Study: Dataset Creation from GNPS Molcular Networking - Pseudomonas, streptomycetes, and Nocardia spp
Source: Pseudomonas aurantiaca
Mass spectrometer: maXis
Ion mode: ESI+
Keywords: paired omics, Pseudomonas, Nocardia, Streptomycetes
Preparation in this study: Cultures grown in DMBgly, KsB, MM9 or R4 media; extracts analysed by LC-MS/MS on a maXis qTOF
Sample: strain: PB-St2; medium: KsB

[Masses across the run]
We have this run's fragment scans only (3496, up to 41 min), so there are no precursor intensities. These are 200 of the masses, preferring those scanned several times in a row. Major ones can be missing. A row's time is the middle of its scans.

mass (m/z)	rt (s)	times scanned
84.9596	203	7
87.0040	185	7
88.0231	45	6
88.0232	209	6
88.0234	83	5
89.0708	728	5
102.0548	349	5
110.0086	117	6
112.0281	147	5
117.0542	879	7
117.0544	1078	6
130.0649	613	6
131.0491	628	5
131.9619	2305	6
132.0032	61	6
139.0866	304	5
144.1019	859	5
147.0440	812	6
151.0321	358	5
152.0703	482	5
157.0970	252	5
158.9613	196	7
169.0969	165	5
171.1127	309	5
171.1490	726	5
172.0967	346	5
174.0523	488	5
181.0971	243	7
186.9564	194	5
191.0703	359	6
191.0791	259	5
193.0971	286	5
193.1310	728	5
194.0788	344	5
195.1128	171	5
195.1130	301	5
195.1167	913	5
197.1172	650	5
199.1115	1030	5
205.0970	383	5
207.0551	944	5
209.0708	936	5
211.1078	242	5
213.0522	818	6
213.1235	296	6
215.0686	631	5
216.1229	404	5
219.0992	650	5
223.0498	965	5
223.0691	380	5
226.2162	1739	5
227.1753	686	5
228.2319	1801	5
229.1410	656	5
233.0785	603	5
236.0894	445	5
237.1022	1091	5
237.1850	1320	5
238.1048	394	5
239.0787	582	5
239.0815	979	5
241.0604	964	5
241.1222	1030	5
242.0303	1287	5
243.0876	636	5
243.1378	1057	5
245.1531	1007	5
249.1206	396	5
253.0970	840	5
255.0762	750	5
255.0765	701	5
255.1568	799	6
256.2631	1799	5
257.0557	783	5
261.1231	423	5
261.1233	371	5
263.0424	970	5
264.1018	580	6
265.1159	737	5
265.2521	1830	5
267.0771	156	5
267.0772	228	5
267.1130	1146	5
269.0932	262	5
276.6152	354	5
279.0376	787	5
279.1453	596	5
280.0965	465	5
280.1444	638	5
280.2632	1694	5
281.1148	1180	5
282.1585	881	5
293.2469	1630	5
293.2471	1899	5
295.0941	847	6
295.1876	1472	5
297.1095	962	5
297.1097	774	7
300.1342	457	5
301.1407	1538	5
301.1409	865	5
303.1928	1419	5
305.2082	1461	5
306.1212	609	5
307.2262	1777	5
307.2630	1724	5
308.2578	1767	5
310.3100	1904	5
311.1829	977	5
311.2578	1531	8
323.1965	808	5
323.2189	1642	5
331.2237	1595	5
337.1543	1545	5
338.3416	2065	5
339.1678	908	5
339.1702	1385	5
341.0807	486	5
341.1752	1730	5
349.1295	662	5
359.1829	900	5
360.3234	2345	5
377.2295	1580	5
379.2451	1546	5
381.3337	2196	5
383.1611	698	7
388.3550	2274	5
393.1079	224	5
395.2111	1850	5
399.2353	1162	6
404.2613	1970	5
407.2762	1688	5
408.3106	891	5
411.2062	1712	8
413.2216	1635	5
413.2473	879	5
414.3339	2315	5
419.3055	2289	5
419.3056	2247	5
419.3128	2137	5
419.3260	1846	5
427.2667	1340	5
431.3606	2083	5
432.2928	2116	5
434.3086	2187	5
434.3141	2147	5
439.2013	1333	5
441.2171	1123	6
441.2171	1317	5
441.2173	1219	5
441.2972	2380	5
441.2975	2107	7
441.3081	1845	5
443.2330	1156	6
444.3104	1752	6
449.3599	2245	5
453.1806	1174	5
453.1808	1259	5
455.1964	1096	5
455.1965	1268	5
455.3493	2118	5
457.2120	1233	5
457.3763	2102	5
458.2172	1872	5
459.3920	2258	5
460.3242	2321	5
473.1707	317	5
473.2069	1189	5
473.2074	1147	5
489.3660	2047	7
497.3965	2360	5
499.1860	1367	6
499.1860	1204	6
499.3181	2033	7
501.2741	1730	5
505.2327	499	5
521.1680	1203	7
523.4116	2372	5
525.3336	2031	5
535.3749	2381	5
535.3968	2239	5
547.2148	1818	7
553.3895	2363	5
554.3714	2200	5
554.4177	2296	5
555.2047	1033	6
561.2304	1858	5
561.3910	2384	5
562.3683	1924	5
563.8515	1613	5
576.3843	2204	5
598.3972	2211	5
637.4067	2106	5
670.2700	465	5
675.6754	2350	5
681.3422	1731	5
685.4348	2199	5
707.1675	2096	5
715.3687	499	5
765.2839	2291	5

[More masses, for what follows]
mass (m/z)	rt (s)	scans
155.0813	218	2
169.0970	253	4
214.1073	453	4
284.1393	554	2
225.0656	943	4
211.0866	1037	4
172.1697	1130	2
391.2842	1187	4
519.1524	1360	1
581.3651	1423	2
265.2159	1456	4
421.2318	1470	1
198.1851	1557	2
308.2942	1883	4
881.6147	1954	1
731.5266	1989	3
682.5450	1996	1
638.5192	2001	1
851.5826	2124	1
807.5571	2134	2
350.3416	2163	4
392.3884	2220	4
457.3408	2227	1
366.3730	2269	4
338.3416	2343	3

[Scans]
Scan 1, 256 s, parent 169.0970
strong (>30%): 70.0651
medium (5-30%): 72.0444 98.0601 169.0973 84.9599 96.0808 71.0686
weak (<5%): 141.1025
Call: Tentatively Cyclo(-Ala-Pro), CC1N=C(O)C2CCCN2C1=O or a related isomer (C8H12N2O2, [M+H]+). Likely class: Carboxylic acids and derivatives.
Assigned peaks: m/z 169.0973 C8H13N2O2+ (precursor) | m/z 98.0601 C5H8NO+ loss of C3H5NO | m/z 96.0808 C6H10N+ loss of C2H3NO2 | m/z 72.0444 C3H6NO+ loss of C5H7NO | m/z 70.0651 C4H8N+ loss of C4H5NO2
Possible structures for C8H12N2O2 [M+H]+ (probability): 0.41 Cyclo(-Ala-Pro), CC1N=C(O)C2CCCN2C1=O | 0.59 other

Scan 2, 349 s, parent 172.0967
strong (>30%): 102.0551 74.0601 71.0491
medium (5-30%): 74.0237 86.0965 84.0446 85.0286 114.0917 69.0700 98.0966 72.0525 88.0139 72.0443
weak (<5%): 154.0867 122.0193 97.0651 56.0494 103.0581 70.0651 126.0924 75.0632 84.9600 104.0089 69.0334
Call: C8H13NO3, seen as [M+H]+. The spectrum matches C4-homoserine lactone, CCCC(=O)NC1CCOC1=O (MSI level 2). Class: Carboxylic acids and derivatives.
Assigned peaks: m/z 154.0867 C8H12NO2+ loss of H2O | m/z 102.0551 C4H8NO2+ (piece *NC1CCOC1=O) | m/z 85.0286 C4H5O2+ (piece *C1CCOC1=O) | m/z 84.0446 C4H6NO+ loss of C4H8O2 | m/z 74.0601 C3H8NO+ loss of C5H6O2 | m/z 74.0237 C2H4NO2+ loss of C6H10O | m/z 71.0491 C4H7O+ (piece *C(=O)CCC) | m/z 70.0651 C4H8N+ | m/z 56.0494 C3H6N+

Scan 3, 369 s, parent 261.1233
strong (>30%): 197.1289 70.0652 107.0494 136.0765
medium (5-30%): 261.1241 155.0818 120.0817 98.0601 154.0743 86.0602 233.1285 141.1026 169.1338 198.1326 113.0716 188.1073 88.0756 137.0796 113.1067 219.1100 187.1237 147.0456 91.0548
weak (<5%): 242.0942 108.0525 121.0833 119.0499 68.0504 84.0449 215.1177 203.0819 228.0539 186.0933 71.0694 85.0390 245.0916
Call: [M+H]+ of C14H16N2O3. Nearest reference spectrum cyclo(tyrosyl-prolyl), O=C1C(Cc2ccc(O)cc2)N=C(O)C2CCCN12; the fit is partial, so an isomer is as likely. (Carboxylic acids and derivatives).
Assigned peaks: m/z 261.1241 C14H17N2O3+ (precursor) | m/z 155.0818 C7H11N2O2+ | m/z 154.0743 C7H10N2O2+• | m/z 141.1026 C7H13N2O+ | m/z 136.0765 C8H10NO+ | m/z 120.0817 C8H10N+ | m/z 113.1067 C6H13N2+ | m/z 107.0494 C7H7O+ | m/z 98.0601 C5H8NO+ | m/z 86.0602 C4H8NO+ | m/z 85.0390 C3H5N2O+ | m/z 84.0449 C4H6NO+ | m/z 70.0652 C4H8N+

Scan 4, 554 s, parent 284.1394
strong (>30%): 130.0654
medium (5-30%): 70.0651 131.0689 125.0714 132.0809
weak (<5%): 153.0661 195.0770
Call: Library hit: cyclo(L-Trp-L-Pro); C16H17N3O2; [M+H]+; O=C1NC(Cc2c[nH]c3ccccc23)C(=O)N2CCCC12. (Organic acids and derivatives > Carboxylic acids and derivatives).
Assigned peaks: m/z 153.0661 C7H9N2O2+ (piece *C1NC(=O)C2CCCN2C1=O) | m/z 132.0809 C9H10N+ (piece *Cc1c[nH]c2ccccc12) | m/z 130.0654 C9H8N+ indolylmethyl (quinolinium) | m/z 125.0714 C6H9N2O+

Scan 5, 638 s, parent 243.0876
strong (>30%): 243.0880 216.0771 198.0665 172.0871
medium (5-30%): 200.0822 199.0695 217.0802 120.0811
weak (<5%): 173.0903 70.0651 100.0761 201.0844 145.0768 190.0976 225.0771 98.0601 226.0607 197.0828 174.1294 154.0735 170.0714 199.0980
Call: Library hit: lumichrome; C12H10N4O2; [M+H]+; Cc1cc2nc3[nH]c(=O)[nH]c(=O)c3nc2cc1C. (Organoheterocyclic compounds > Pteridines and derivatives).
Assigned peaks: m/z 243.0880 C12H11N4O2+ (precursor) | m/z 225.0771 C12H9N4O+ loss of H2O | m/z 216.0771 C11H10N3O2+ loss of HCN | m/z 200.0822 C11H10N3O+ loss of HNCO | m/z 199.0980 C11H11N4+ loss of CO2 | m/z 198.0665 C11H8N3O+ loss of CH3NO | m/z 197.0828 C11H9N4+ loss of CH2O2 | m/z 172.0871 C10H10N3+ loss of C2HNO2 | m/z 170.0714 C10H8N3+ loss of C2H3NO2 | m/z 145.0768 C9H9N2+ loss of C3H2N2O2

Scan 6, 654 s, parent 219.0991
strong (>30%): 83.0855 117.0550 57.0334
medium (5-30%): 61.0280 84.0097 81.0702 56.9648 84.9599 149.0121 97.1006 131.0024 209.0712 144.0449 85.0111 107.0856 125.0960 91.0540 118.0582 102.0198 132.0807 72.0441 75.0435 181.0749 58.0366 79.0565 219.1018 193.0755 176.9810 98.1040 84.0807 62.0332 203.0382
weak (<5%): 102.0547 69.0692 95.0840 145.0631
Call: Likely Loliolide, CC1(C)CC(O)CC2(C)OC(=O)C=C12 (C11H16O3, [M+Na]+). Likely class: Benzofurans. This ion alone may not settle the call.
Assigned peaks: m/z 219.1018 C11H16NaO3+ (precursor) | m/z 145.0631 C8H10NaO+ loss of C3H6O2 | m/z 125.0960 C8H13O+ loss of C3H3NaO2 | m/z 117.0550 C5H9O3+ | m/z 107.0856 C8H11+ | m/z 97.1006 C7H13+ | m/z 91.0540 C7H7+ | m/z 83.0855 C6H11+ | m/z 81.0702 C6H9+ | m/z 75.0435 C3H7O2+ | m/z 69.0692 C5H9+ | m/z 61.0280 C2H5O2+ | m/z 57.0334 C3H5O+

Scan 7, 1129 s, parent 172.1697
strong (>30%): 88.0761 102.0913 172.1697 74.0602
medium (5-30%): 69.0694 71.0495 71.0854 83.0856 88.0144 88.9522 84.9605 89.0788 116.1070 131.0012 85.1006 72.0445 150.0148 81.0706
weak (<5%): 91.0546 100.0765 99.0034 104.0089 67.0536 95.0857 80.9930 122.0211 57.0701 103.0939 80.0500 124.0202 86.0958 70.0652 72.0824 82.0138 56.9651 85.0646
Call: Likely Decanamide, CCCCCCCCCC(N)=O (C10H21NO, [M+H]+). Likely class: Fatty Acyls.
Assigned peaks: m/z 172.1697 C10H22NO+ (precursor) | m/z 116.1070 C6H14NO+ (piece *CCCCCC(N)=O) | m/z 102.0913 C5H12NO+ (piece *CCCCC(N)=O) | m/z 100.0765 C5H10NO+ (piece *CCCCC(N)=O) | m/z 95.0857 C7H11+ | m/z 88.0761 C4H10NO+ (piece *CCCC(N)=O) | m/z 85.1006 C6H13+ (piece *CCCCCC) | m/z 83.0856 C6H11+ loss of C4H11NO | m/z 81.0706 C6H9+ | m/z 74.0602 C3H8NO+ loss of C7H14 | m/z 72.0445 C3H6NO+ | m/z 71.0854 C5H11+ (piece *CCCCC) | m/z 71.0495 C4H7O+ | m/z 69.0694 C5H9+ | m/z 67.0536 C5H7+ | m/z 57.0701 C4H9+ (piece *CCCC)
Possible structures for C10H21NO [M+H]+ (probability): 0.70 Decanamide, CCCCCCCCCC(N)=O | 0.30 other

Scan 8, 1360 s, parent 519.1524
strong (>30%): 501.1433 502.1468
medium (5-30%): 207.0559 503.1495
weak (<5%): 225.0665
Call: [M+H]+ of C25H27ClN2O8; best candidate, uncertain: Glucametacin, COc1ccc2c(c1)c(CC(=O)NC(C=O)C(O)C(O)C(O)CO)c(C)n2C(=O)c1ccc(Cl)cc1.
Assigned peaks: m/z 501.1433 C25H26ClN2O7+ loss of H2O | m/z 207.0559 C13H7N2O+
Possible structures for C25H27ClN2O8 [M+H]+ (probability): 0.61 Glucametacin, COc1ccc2c(c1)c(CC(=O)NC(C=O)C(O)C(O)C(O)CO)c(C)n2C(=O)c1ccc(Cl)cc1 | 0.39 other

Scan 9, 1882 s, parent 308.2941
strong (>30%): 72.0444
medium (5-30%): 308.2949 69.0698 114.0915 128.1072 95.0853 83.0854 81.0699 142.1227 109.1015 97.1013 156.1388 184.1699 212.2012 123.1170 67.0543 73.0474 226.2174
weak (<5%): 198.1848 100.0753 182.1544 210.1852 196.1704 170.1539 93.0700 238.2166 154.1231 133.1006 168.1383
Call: Tentatively the lipid FA 18:2 amide of dimethylamine (C20H37NO, [M+H]+).
Assigned peaks: m/z 308.2949 C20H38NO+ (precursor) | m/z 226.2174 C14H28NO+ loss of C6H10 | m/z 212.2012 C13H26NO+ loss of C7H12 | m/z 198.1848 C12H24NO+ | m/z 184.1699 C11H22NO+ | m/z 156.1388 C9H18NO+ | m/z 142.1227 C8H16NO+ | m/z 128.1072 C7H14NO+ | m/z 123.1170 C9H15+ | m/z 114.0915 C6H12NO+ | m/z 109.1015 C8H13+ | m/z 100.0753 C5H10NO+ | m/z 97.1013 C7H13+ | m/z 95.0853 C7H11+ | m/z 83.0854 C6H11+ | m/z 81.0699 C6H9+ | m/z 72.0444 C3H6NO+ | m/z 69.0698 C5H9+ | m/z 67.0543 C5H7+

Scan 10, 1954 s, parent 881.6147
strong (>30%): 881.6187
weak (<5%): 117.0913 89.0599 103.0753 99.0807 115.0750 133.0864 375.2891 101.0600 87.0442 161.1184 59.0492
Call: Tentatively CCCCCCCCCCCCCCCCOCCOCCOCCOCCOCCOCCOCCOCCOCCOCCOCCOCCOCCOCCO or a related isomer (C44H90O15, [M+Na]+). Likely class: Organooxygen compounds. This ion alone may not settle the call.
Assigned peaks: m/z 881.6187 C44H90NaO15+ (precursor) | m/z 161.1184 C8H17O3+ | m/z 133.0864 C6H13O3+ | m/z 117.0913 C6H13O2+ | m/z 115.0750 C6H11O2+ | m/z 103.0753 C5H11O2+ | m/z 101.0600 C5H9O2+ | m/z 99.0807 C6H11O+ | m/z 89.0599 C4H9O2+ | m/z 87.0442 C4H7O2+ | m/z 59.0492 C3H7O+

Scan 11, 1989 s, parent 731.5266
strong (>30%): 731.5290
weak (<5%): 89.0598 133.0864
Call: Tentatively CCCCCCCCC=CCCCCCCCCOCCOCCOCCOCCOCCOCCOCCOCCOCCOCCO or a related isomer (C38H76O11, [M+Na]+). This ion alone may not settle the call.

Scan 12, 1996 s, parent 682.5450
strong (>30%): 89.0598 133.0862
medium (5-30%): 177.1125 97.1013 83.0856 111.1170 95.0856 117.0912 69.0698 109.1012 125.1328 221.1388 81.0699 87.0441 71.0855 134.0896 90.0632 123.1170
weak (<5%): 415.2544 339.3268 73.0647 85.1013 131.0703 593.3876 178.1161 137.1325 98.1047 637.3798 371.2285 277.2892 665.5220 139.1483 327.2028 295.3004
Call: Tentatively CCCCCCCCC=CCCCCCCCCOCCOCCOCCOCCOCCOCCOCCOCCOCCO or a related isomer (C36H72O10, [M+NH4]+). Likely class: Organooxygen compounds.
Assigned peaks: m/z 415.2544 C18H39O10+ | m/z 339.3268 C22H43O2+ | m/z 125.1328 C9H17+ | m/z 123.1170 C9H15+ | m/z 117.0912 C6H13O2+ | m/z 111.1170 C8H15+ | m/z 109.1012 C8H13+ | m/z 97.1013 C7H13+ | m/z 95.0856 C7H11+ | m/z 87.0441 C4H7O2+ | m/z 85.1013 C6H13+ | m/z 83.0856 C6H11+ | m/z 81.0699 C6H9+ | m/z 73.0647 C4H9O+ | m/z 71.0855 C5H11+ | m/z 69.0698 C5H9+

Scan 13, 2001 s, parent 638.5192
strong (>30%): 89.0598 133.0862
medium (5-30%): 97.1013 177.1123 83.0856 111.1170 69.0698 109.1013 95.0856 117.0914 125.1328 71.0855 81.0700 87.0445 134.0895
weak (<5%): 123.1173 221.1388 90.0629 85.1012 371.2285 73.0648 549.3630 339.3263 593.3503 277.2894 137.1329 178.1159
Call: Tentatively CCCCCCCCC=CCCCCCCCCOCCOCCOCCOCCOCCOCCOCCOCCO or a related isomer (C34H68O9, [M+NH4]+). Likely class: Organooxygen compounds.
Assigned peaks: m/z 371.2285 C16H35O9+ | m/z 125.1328 C9H17+ | m/z 123.1173 C9H15+ | m/z 117.0914 C6H13O2+ | m/z 111.1170 C8H15+ | m/z 109.1013 C8H13+ | m/z 97.1013 C7H13+ | m/z 95.0856 C7H11+ | m/z 87.0445 C4H7O2+ | m/z 85.1012 C6H13+ | m/z 83.0856 C6H11+ | m/z 81.0700 C6H9+ | m/z 71.0855 C5H11+ | m/z 69.0698 C5H9+

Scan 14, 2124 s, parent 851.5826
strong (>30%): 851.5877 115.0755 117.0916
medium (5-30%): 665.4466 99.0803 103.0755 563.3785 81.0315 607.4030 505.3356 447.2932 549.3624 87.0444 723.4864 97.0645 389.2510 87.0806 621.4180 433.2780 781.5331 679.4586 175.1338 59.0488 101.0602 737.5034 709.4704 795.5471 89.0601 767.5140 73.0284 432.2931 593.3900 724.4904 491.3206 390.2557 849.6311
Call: Tentatively CCCCCCCCCCCC(=O)OCCOCCOCCOCCOCCOCCOCCOCCOCCOCCOc1ccc(CCCCCCCC)cc1 or a related isomer (C46H84O12, [M+Na]+). This ion alone may not settle the call.
Assigned peaks: m/z 851.5877 C46H84NaO12+ (precursor) | m/z 621.4180 C30H62NaO11+ | m/z 607.4030 C29H60NaO11+ | m/z 505.3356 C24H50NaO9+ | m/z 447.2932 C21H44NaO8+ | m/z 433.2780 C20H42NaO8+ | m/z 390.2557 C27H34O2+• | m/z 389.2510 C18H38NaO7+ | m/z 175.1338 C9H19O3+ | m/z 117.0916 C6H13O2+ | m/z 115.0755 C6H11O2+ | m/z 103.0755 C5H11O2+ | m/z 101.0602 C5H9O2+ | m/z 99.0803 C6H11O+ | m/z 97.0645 C6H9O+ | m/z 87.0806 C5H11O+ | m/z 87.0444 C4H7O2+ | m/z 81.0315 C3H6NaO+ | m/z 73.0284 C3H5O2+ | m/z 59.0488 C3H7O+

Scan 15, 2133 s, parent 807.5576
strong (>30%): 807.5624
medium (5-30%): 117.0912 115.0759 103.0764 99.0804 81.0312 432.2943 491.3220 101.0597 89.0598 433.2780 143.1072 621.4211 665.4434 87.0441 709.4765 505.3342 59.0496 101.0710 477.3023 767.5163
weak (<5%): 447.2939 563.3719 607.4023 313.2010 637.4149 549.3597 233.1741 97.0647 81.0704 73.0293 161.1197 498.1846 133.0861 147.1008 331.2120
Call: Tentatively CCCCCCCCCCCC(=O)OCCOCCOCCOCCOCCOCCOCCOCCOCCOc1ccc(CCCCCCCC)cc1 or a related isomer (C44H80O11, [M+Na]+). This ion alone may not settle the call.
Assigned peaks: m/z 807.5624 C44H80NaO11+ (precursor) | m/z 607.4023 C29H60NaO11+ | m/z 505.3342 C24H50NaO9+ | m/z 447.2939 C21H44NaO8+ | m/z 433.2780 C20H42NaO8+ | m/z 331.2120 C17H31O6+ | m/z 313.2010 C17H29O5+ | m/z 143.1072 C8H15O2+ | m/z 117.0912 C6H13O2+ | m/z 115.0759 C6H11O2+ | m/z 103.0764 C5H11O2+ | m/z 101.0597 C5H9O2+ | m/z 99.0804 C6H11O+ | m/z 97.0647 C6H9O+ | m/z 87.0441 C4H7O2+ | m/z 81.0704 C6H9+ | m/z 81.0312 C3H6NaO+ | m/z 73.0293 C3H5O2+ | m/z 59.0496 C3H7O+

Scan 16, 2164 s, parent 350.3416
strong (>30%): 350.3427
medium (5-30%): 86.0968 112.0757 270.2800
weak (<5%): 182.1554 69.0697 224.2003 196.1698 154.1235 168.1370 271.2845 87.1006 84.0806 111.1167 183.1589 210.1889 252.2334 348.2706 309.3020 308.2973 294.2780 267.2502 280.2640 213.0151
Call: Tentatively the lipid FA 18:1 amide of piperidine (C23H43NO, [M+H]+).
Assigned peaks: m/z 350.3427 C23H44NO+ (precursor) | m/z 270.2800 C17H36NO+ loss of C6H8 | m/z 252.2334 C16H30NO+ loss of C7H14 | m/z 196.1698 C12H22NO+ | m/z 154.1235 C9H16NO+ | m/z 112.0757 C6H10NO+ | m/z 111.1167 C8H15+ | m/z 86.0968 C5H12N+ | m/z 84.0806 C5H10N+ | m/z 69.0697 C5H9+

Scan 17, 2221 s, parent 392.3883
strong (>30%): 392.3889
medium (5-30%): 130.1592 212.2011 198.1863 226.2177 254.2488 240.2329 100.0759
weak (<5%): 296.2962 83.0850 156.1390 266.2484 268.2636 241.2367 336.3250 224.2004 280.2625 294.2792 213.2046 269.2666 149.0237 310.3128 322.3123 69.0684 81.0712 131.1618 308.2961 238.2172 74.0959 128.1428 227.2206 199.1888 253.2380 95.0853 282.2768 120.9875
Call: Tentatively N-octyloctadeca-9,12-dienamide, CCCCCC=CCC=CCCCCCCCC(=O)NCCCCCCCC or a related isomer (C26H49NO, [M+H]+). Likely class: Fatty Acyls.
Assigned peaks: m/z 392.3889 C26H50NO+ (precursor) | m/z 322.3123 C21H40NO+ loss of C5H10 | m/z 308.2961 C20H38NO+ loss of C6H12 | m/z 296.2962 C19H38NO+ loss of C7H12 | m/z 294.2792 C19H36NO+ loss of C7H14 | m/z 268.2636 C17H34NO+ | m/z 266.2484 C17H32NO+ | m/z 254.2488 C16H32NO+ | m/z 240.2329 C15H30NO+ | m/z 238.2172 C15H28NO+ | m/z 226.2177 C14H28NO+ | m/z 212.2011 C13H26NO+ | m/z 198.1863 C12H24NO+ | m/z 156.1390 C9H18NO+ | m/z 130.1592 C8H20N+ | m/z 128.1428 C8H18N+ | m/z 100.0759 C5H10NO+ | m/z 95.0853 C7H11+ | m/z 83.0850 C6H11+ | m/z 74.0959 C4H12N+
Possible structures for C26H49NO [M+H]+ (probability): 0.22 N-octyloctadeca-9,12-dienamide, CCCCCC=CCC=CCCCCCCCC(=O)NCCCCCCCC | 0.20 N,N-dibutyloctadeca-9,12-dienamide, CCCCCC=CCC=CCCCCCCCC(=O)N(CCCC)CCCC | 0.58 other

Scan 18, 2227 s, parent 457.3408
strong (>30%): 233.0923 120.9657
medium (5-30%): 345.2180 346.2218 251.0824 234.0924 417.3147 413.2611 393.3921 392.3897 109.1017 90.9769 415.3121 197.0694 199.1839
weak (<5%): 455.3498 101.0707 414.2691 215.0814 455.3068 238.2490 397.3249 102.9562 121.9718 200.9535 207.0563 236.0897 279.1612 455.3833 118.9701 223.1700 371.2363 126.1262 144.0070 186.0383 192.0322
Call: [M+Na]+ of C24H51O4P; best candidate, uncertain: Tris(2-ethylhexyl)phosphate, CCCCC(CC)COP(=O)(OCC(CC)CCCC)OCC(CC)CCCC. Likely class: Organic phosphoric acids and derivatives.
Assigned peaks: m/z 345.2180 C16H35NaO4P+ | m/z 233.0923 C8H19NaO4P+ | m/z 215.0814 C8H17NaO3P+ | m/z 109.1017 C8H13+
Possible structures for C24H51O4P [M+Na]+ (probability): 0.58 Tris(2-ethylhexyl)phosphate, CCCCC(CC)COP(=O)(OCC(CC)CCCC)OCC(CC)CCCC | 0.42 other

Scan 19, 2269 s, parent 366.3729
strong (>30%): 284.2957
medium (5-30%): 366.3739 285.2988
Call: [M+H]+ of C24H47NO; probably N-cyclohexyloctadecanamide, CCCCCCCCCCCCCCCCCC(=O)NC1CCCCC1 or a near isomer. Likely class: Fatty Acyls.
Assigned peaks: m/z 366.3739 C24H48NO+ (precursor) | m/z 284.2957 C18H38NO+ loss of C6H10

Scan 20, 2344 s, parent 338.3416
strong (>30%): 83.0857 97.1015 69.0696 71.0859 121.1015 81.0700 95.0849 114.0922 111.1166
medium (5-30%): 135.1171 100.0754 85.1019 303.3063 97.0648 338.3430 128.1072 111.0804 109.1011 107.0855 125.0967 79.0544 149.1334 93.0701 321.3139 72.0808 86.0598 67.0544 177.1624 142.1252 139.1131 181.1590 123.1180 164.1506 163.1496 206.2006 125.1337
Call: C22H43NO, seen as [M+H]+: FA 22:1 amide. Double-bond position and branching are not determined. Compound class: fatty acid amide.
Assigned peaks: m/z 338.3430 C22H44NO+ (precursor) | m/z 303.3063 C22H39+ loss of H2O + NH3 | m/z 181.1590 C12H21O+ | m/z 149.1334 C11H17+ | m/z 135.1171 C10H15+ | m/z 128.1072 C7H14NO+ | m/z 125.1337 C9H17+ | m/z 125.0967 C8H13O+ | m/z 123.1180 C9H15+ | m/z 121.1015 C9H13+ | m/z 114.0922 C6H12NO+ | m/z 111.1166 C8H15+ | m/z 111.0804 C7H11O+ | m/z 109.1011 C8H13+ | m/z 107.0855 C8H11+ | m/z 100.0754 C5H10NO+ | m/z 97.1015 C7H13+ | m/z 97.0648 C6H9O+ | m/z 95.0849 C7H11+ | m/z 93.0701 C7H9+ | m/z 86.0598 C4H8NO+ | m/z 85.1019 C6H13+ | m/z 83.0857 C6H11+ | m/z 81.0700 C6H9+ | m/z 71.0859 C5H11+ | m/z 69.0696 C5H9+ | m/z 67.0544 C5H7+

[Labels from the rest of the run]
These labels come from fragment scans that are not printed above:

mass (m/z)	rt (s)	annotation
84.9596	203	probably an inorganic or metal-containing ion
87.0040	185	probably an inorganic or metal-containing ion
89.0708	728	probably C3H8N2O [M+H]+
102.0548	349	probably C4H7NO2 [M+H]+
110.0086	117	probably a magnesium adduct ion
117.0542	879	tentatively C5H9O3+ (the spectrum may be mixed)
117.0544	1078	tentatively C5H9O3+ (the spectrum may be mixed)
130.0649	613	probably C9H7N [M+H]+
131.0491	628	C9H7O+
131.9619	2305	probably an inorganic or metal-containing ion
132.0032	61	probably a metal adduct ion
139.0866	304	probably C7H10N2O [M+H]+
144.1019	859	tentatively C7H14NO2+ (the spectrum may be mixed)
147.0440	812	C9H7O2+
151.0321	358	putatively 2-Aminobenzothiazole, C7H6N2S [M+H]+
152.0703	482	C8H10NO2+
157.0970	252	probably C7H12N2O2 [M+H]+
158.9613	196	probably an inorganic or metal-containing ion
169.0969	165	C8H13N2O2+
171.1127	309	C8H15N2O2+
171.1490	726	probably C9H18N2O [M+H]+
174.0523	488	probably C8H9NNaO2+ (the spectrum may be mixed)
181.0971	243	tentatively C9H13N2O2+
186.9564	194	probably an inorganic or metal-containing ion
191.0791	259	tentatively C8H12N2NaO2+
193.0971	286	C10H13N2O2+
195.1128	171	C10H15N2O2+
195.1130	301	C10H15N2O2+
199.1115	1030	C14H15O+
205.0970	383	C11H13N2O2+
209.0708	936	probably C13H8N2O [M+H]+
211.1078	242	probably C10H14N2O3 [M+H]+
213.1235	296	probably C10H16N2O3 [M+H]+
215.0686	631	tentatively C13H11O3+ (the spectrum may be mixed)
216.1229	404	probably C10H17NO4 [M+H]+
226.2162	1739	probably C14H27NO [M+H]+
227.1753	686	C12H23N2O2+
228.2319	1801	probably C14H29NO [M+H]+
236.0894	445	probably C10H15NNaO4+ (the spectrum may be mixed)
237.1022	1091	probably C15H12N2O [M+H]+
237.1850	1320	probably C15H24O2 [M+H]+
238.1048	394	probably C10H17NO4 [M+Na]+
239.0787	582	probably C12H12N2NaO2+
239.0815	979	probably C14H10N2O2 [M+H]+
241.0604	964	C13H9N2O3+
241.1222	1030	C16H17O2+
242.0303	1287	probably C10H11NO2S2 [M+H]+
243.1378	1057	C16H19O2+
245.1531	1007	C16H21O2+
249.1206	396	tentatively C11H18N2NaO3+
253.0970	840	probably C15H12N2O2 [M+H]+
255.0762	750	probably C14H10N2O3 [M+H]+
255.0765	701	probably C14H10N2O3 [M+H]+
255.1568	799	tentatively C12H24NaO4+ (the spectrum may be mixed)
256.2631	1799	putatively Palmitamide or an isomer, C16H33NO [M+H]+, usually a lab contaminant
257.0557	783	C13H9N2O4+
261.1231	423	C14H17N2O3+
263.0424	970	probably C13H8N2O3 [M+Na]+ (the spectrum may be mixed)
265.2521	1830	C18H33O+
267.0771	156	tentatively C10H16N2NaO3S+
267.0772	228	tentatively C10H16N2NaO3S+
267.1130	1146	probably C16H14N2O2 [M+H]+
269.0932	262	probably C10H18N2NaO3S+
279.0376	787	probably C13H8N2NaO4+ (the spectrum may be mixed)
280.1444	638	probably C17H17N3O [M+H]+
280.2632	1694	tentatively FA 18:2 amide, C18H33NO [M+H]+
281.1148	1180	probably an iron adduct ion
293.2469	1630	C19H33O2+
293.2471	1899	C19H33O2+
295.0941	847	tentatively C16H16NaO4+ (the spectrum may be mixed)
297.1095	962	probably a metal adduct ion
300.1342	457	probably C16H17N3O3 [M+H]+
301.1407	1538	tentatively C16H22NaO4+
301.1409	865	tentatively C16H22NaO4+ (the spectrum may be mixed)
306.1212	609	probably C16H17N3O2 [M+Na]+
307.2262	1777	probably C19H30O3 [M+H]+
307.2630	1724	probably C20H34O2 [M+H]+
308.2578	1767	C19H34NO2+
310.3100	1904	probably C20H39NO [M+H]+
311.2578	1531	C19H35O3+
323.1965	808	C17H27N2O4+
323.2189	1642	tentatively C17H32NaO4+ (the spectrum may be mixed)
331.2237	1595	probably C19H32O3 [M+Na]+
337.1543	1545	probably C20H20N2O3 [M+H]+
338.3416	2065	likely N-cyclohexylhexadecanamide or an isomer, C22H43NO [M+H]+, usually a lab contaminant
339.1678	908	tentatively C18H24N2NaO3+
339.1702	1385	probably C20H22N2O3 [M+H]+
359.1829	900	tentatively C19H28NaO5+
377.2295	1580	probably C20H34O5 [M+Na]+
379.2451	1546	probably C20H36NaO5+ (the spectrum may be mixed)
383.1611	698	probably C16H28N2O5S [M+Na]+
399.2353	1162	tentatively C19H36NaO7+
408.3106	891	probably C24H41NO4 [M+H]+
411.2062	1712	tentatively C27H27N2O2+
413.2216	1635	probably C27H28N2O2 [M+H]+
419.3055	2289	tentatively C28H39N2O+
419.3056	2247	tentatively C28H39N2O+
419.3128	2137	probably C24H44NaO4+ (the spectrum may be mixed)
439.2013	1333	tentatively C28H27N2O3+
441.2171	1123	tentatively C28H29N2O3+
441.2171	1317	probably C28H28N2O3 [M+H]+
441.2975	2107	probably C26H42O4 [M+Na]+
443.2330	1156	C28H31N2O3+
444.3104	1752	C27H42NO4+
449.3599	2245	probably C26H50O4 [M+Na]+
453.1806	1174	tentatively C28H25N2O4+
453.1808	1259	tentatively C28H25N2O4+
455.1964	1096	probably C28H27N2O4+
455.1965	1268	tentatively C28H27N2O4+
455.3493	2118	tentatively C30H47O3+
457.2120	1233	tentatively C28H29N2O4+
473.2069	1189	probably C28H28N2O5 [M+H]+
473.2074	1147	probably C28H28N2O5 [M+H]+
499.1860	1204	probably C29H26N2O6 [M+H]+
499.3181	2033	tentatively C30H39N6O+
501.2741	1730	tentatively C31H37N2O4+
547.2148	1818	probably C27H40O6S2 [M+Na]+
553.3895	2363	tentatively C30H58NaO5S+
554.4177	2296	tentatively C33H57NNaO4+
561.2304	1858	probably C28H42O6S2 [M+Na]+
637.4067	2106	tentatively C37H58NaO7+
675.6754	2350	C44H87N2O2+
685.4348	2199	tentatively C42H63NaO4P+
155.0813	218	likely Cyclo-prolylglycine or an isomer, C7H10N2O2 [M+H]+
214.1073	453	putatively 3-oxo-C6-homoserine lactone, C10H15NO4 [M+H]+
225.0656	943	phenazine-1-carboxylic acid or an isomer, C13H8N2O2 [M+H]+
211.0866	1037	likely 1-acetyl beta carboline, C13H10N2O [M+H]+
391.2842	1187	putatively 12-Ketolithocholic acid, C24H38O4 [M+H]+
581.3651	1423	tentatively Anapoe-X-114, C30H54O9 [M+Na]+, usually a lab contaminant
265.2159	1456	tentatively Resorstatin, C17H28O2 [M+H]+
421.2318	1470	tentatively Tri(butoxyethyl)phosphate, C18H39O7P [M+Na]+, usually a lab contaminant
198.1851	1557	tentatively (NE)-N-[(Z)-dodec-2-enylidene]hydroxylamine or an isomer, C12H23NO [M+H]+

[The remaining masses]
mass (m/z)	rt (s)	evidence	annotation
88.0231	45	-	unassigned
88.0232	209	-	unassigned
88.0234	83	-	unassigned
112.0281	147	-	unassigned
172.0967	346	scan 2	putatively C4-homoserine lactone, C8H13NO3 [M+H]+
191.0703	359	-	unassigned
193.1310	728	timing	probably [M+Na]+ of the molecule that gives 171.1490 (C9H18N2O)
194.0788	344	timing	probably [M+Na]+ of the molecule that gives 172.0967 (putatively C4-homoserine lactone)
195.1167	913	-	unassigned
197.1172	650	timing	probably [M+H]+ of the molecule that gives 219.0992 (likely Loliolide)
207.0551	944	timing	probably [M+H-H2O]+ of the molecule that gives 225.0656 (phenazine-1-carboxylic acid or an isomer)
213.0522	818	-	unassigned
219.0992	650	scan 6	likely Loliolide, C11H16O3 [M+Na]+
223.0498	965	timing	probably [M+H-H2O]+ of the molecule that gives 263.0424 (C13H8N2O3)
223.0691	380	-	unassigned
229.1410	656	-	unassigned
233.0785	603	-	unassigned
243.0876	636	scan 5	putatively lumichrome, C12H10N4O2 [M+H]+
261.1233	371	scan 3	tentatively cyclo(tyrosyl-prolyl) or an isomer, C14H16N2O3 [M+H]+
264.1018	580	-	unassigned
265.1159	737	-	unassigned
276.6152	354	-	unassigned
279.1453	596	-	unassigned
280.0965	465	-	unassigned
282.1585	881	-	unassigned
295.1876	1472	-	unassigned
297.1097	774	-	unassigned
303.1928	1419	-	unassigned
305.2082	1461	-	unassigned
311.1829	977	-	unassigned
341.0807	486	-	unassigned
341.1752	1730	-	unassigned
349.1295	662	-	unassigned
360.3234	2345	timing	probably [M+Na]+ of the molecule that gives 338.3416 (putatively FA 22:1 amide), usually a lab contaminant
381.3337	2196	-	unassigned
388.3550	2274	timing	probably [M+Na]+ of the molecule that gives 366.3730 (likely N-cyclohexyloctadecanamide or an isomer), usually a lab contaminant
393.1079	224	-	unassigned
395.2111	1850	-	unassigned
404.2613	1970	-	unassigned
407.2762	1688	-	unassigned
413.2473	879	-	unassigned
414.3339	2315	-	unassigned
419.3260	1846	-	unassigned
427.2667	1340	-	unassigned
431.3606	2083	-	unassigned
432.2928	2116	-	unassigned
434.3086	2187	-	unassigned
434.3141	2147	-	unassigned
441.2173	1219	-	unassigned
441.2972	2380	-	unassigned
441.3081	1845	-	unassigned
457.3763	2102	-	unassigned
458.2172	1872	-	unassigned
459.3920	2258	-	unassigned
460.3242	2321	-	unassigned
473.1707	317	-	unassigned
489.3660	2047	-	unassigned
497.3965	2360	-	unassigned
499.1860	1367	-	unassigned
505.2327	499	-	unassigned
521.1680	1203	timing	probably [M+Na]+ of the molecule that gives 499.1860 (C29H26N2O6)
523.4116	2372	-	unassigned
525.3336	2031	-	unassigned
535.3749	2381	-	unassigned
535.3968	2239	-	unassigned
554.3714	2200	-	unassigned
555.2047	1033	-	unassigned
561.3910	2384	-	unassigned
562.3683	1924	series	likely a PEG-type polymer or detergent, in a series with steps of C2H4O
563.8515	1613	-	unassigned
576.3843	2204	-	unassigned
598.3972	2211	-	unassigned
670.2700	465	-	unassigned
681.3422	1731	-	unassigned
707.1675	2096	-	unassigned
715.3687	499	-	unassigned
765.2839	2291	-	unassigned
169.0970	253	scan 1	tentatively Cyclo(-Ala-Pro) or an isomer, C8H12N2O2 [M+H]+
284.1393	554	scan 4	putatively cyclo(L-Trp-L-Pro), C16H17N3O2 [M+H]+
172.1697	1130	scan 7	likely Decanamide, C10H21NO [M+H]+
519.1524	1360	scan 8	tentatively Glucametacin, C25H27ClN2O8 [M+H]+
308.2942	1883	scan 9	tentatively FA 18:2 amide of dimethylamine, C20H37NO [M+H]+
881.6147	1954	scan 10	tentatively CCCCCCCCCCCCCCCCOCCOCCOCCOCCOCCOCCOCCOCCOCCOCCOCCOCCOCCOCCO or an isomer, C44H90O15 [M+Na]+, usually a lab contaminant
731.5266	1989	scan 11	tentatively CCCCCCCCC=CCCCCCCCCOCCOCCOCCOCCOCCOCCOCCOCCOCCOCCO or an isomer, C38H76O11 [M+Na]+, usually a lab contaminant
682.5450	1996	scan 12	tentatively CCCCCCCCC=CCCCCCCCCOCCOCCOCCOCCOCCOCCOCCOCCOCCO or an isomer, C36H72O10 [M+NH4]+, usually a lab contaminant
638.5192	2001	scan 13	tentatively CCCCCCCCC=CCCCCCCCCOCCOCCOCCOCCOCCOCCOCCOCCO or an isomer, C34H68O9 [M+NH4]+, usually a lab contaminant
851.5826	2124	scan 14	tentatively CCCCCCCCCCCC(=O)OCCOCCOCCOCCOCCOCCOCCOCCOCCOCCOc1ccc(CCCCCCCC)cc1 or an isomer, C46H84O12 [M+Na]+, usually a lab contaminant
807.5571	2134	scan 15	tentatively CCCCCCCCCCCC(=O)OCCOCCOCCOCCOCCOCCOCCOCCOCCOc1ccc(CCCCCCCC)cc1 or an isomer, C44H80O11 [M+Na]+, usually a lab contaminant
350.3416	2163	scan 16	tentatively FA 18:1 amide of piperidine, C23H43NO [M+H]+
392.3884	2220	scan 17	tentatively N-octyloctadeca-9,12-dienamide or an isomer, C26H49NO [M+H]+
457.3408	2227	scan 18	tentatively Tris(2-ethylhexyl)phosphate, C24H51O4P [M+Na]+, usually a lab contaminant
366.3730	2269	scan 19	likely N-cyclohexyloctadecanamide or an isomer, C24H47NO [M+H]+, usually a lab contaminant
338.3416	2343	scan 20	putatively FA 22:1 amide, C22H43NO [M+H]+, usually a lab contaminant

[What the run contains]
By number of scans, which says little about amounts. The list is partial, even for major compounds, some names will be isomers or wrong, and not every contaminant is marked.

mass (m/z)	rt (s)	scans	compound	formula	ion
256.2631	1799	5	putatively Palmitamide or an isomer, usually a lab contaminant	C16H33NO	[M+H]+
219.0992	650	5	likely Loliolide	C11H16O3	[M+Na]+
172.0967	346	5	putatively C4-homoserine lactone	C8H13NO3	[M+H]+
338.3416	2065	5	likely N-cyclohexylhexadecanamide or an isomer, usually a lab contaminant	C22H43NO	[M+H]+
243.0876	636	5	putatively lumichrome	C12H10N4O2	[M+H]+
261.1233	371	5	tentatively cyclo(tyrosyl-prolyl) or an isomer	C14H16N2O3	[M+H]+
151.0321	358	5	putatively 2-Aminobenzothiazole	C7H6N2S	[M+H]+
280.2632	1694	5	tentatively FA 18:2 amide	C18H33NO	[M+H]+
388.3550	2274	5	likely N-cyclohexyloctadecanamide or an isomer, usually a lab contaminant	C24H47NO	probably [M+Na]+
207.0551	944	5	phenazine-1-carboxylic acid or an isomer	C13H8N2O2	probably [M+H-H2O]+
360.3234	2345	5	putatively FA 22:1 amide, usually a lab contaminant	C22H43NO	probably [M+Na]+
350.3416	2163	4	tentatively FA 18:1 amide of piperidine	C23H43NO	[M+H]+
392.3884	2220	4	tentatively N-octyloctadeca-9,12-dienamide or an isomer	C26H49NO	[M+H]+
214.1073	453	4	putatively 3-oxo-C6-homoserine lactone	C10H15NO4	[M+H]+
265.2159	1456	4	tentatively Resorstatin	C17H28O2	[M+H]+
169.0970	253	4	tentatively Cyclo(-Ala-Pro) or an isomer	C8H12N2O2	[M+H]+
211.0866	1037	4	likely 1-acetyl beta carboline	C13H10N2O	[M+H]+
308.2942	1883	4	tentatively FA 18:2 amide of dimethylamine	C20H37NO	[M+H]+
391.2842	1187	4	putatively 12-Ketolithocholic acid	C24H38O4	[M+H]+
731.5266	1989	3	tentatively CCCCCCCCC=CCCCCCCCCOCCOCCOCCOCCOCCOCCOCCOCCOCCOCCO or an isomer, usually a lab contaminant	C38H76O11	[M+Na]+
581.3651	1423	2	tentatively Anapoe-X-114, usually a lab contaminant	C30H54O9	[M+Na]+
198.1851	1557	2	tentatively (NE)-N-[(Z)-dodec-2-enylidene]hydroxylamine or an isomer	C12H23NO	[M+H]+
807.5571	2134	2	tentatively CCCCCCCCCCCC(=O)OCCOCCOCCOCCOCCOCCOCCOCCOCCOc1ccc(CCCCCCCC)cc1 or an isomer, usually a lab contaminant	C44H80O11	[M+Na]+
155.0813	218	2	likely Cyclo-prolylglycine or an isomer	C7H10N2O2	[M+H]+
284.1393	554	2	putatively cyclo(L-Trp-L-Pro)	C16H17N3O2	[M+H]+
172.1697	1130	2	likely Decanamide	C10H21NO	[M+H]+
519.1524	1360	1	tentatively Glucametacin	C25H27ClN2O8	[M+H]+
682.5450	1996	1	tentatively CCCCCCCCC=CCCCCCCCCOCCOCCOCCOCCOCCOCCOCCOCCOCCO or an isomer, usually a lab contaminant	C36H72O10	[M+NH4]+
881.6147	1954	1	tentatively CCCCCCCCCCCCCCCCOCCOCCOCCOCCOCCOCCOCCOCCOCCOCCOCCOCCOCCOCCO or an isomer, usually a lab contaminant	C44H90O15	[M+Na]+
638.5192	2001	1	tentatively CCCCCCCCC=CCCCCCCCCOCCOCCOCCOCCOCCOCCOCCOCCO or an isomer, usually a lab contaminant	C34H68O9	[M+NH4]+
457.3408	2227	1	tentatively Tris(2-ethylhexyl)phosphate, usually a lab contaminant	C24H51O4P	[M+Na]+
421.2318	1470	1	tentatively Tri(butoxyethyl)phosphate, usually a lab contaminant	C18H39O7P	[M+Na]+
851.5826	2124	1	tentatively CCCCCCCCCCCC(=O)OCCOCCOCCOCCOCCOCCOCCOCCOCCOCCOc1ccc(CCCCCCCC)cc1 or an isomer, usually a lab contaminant	C46H84O12	[M+Na]+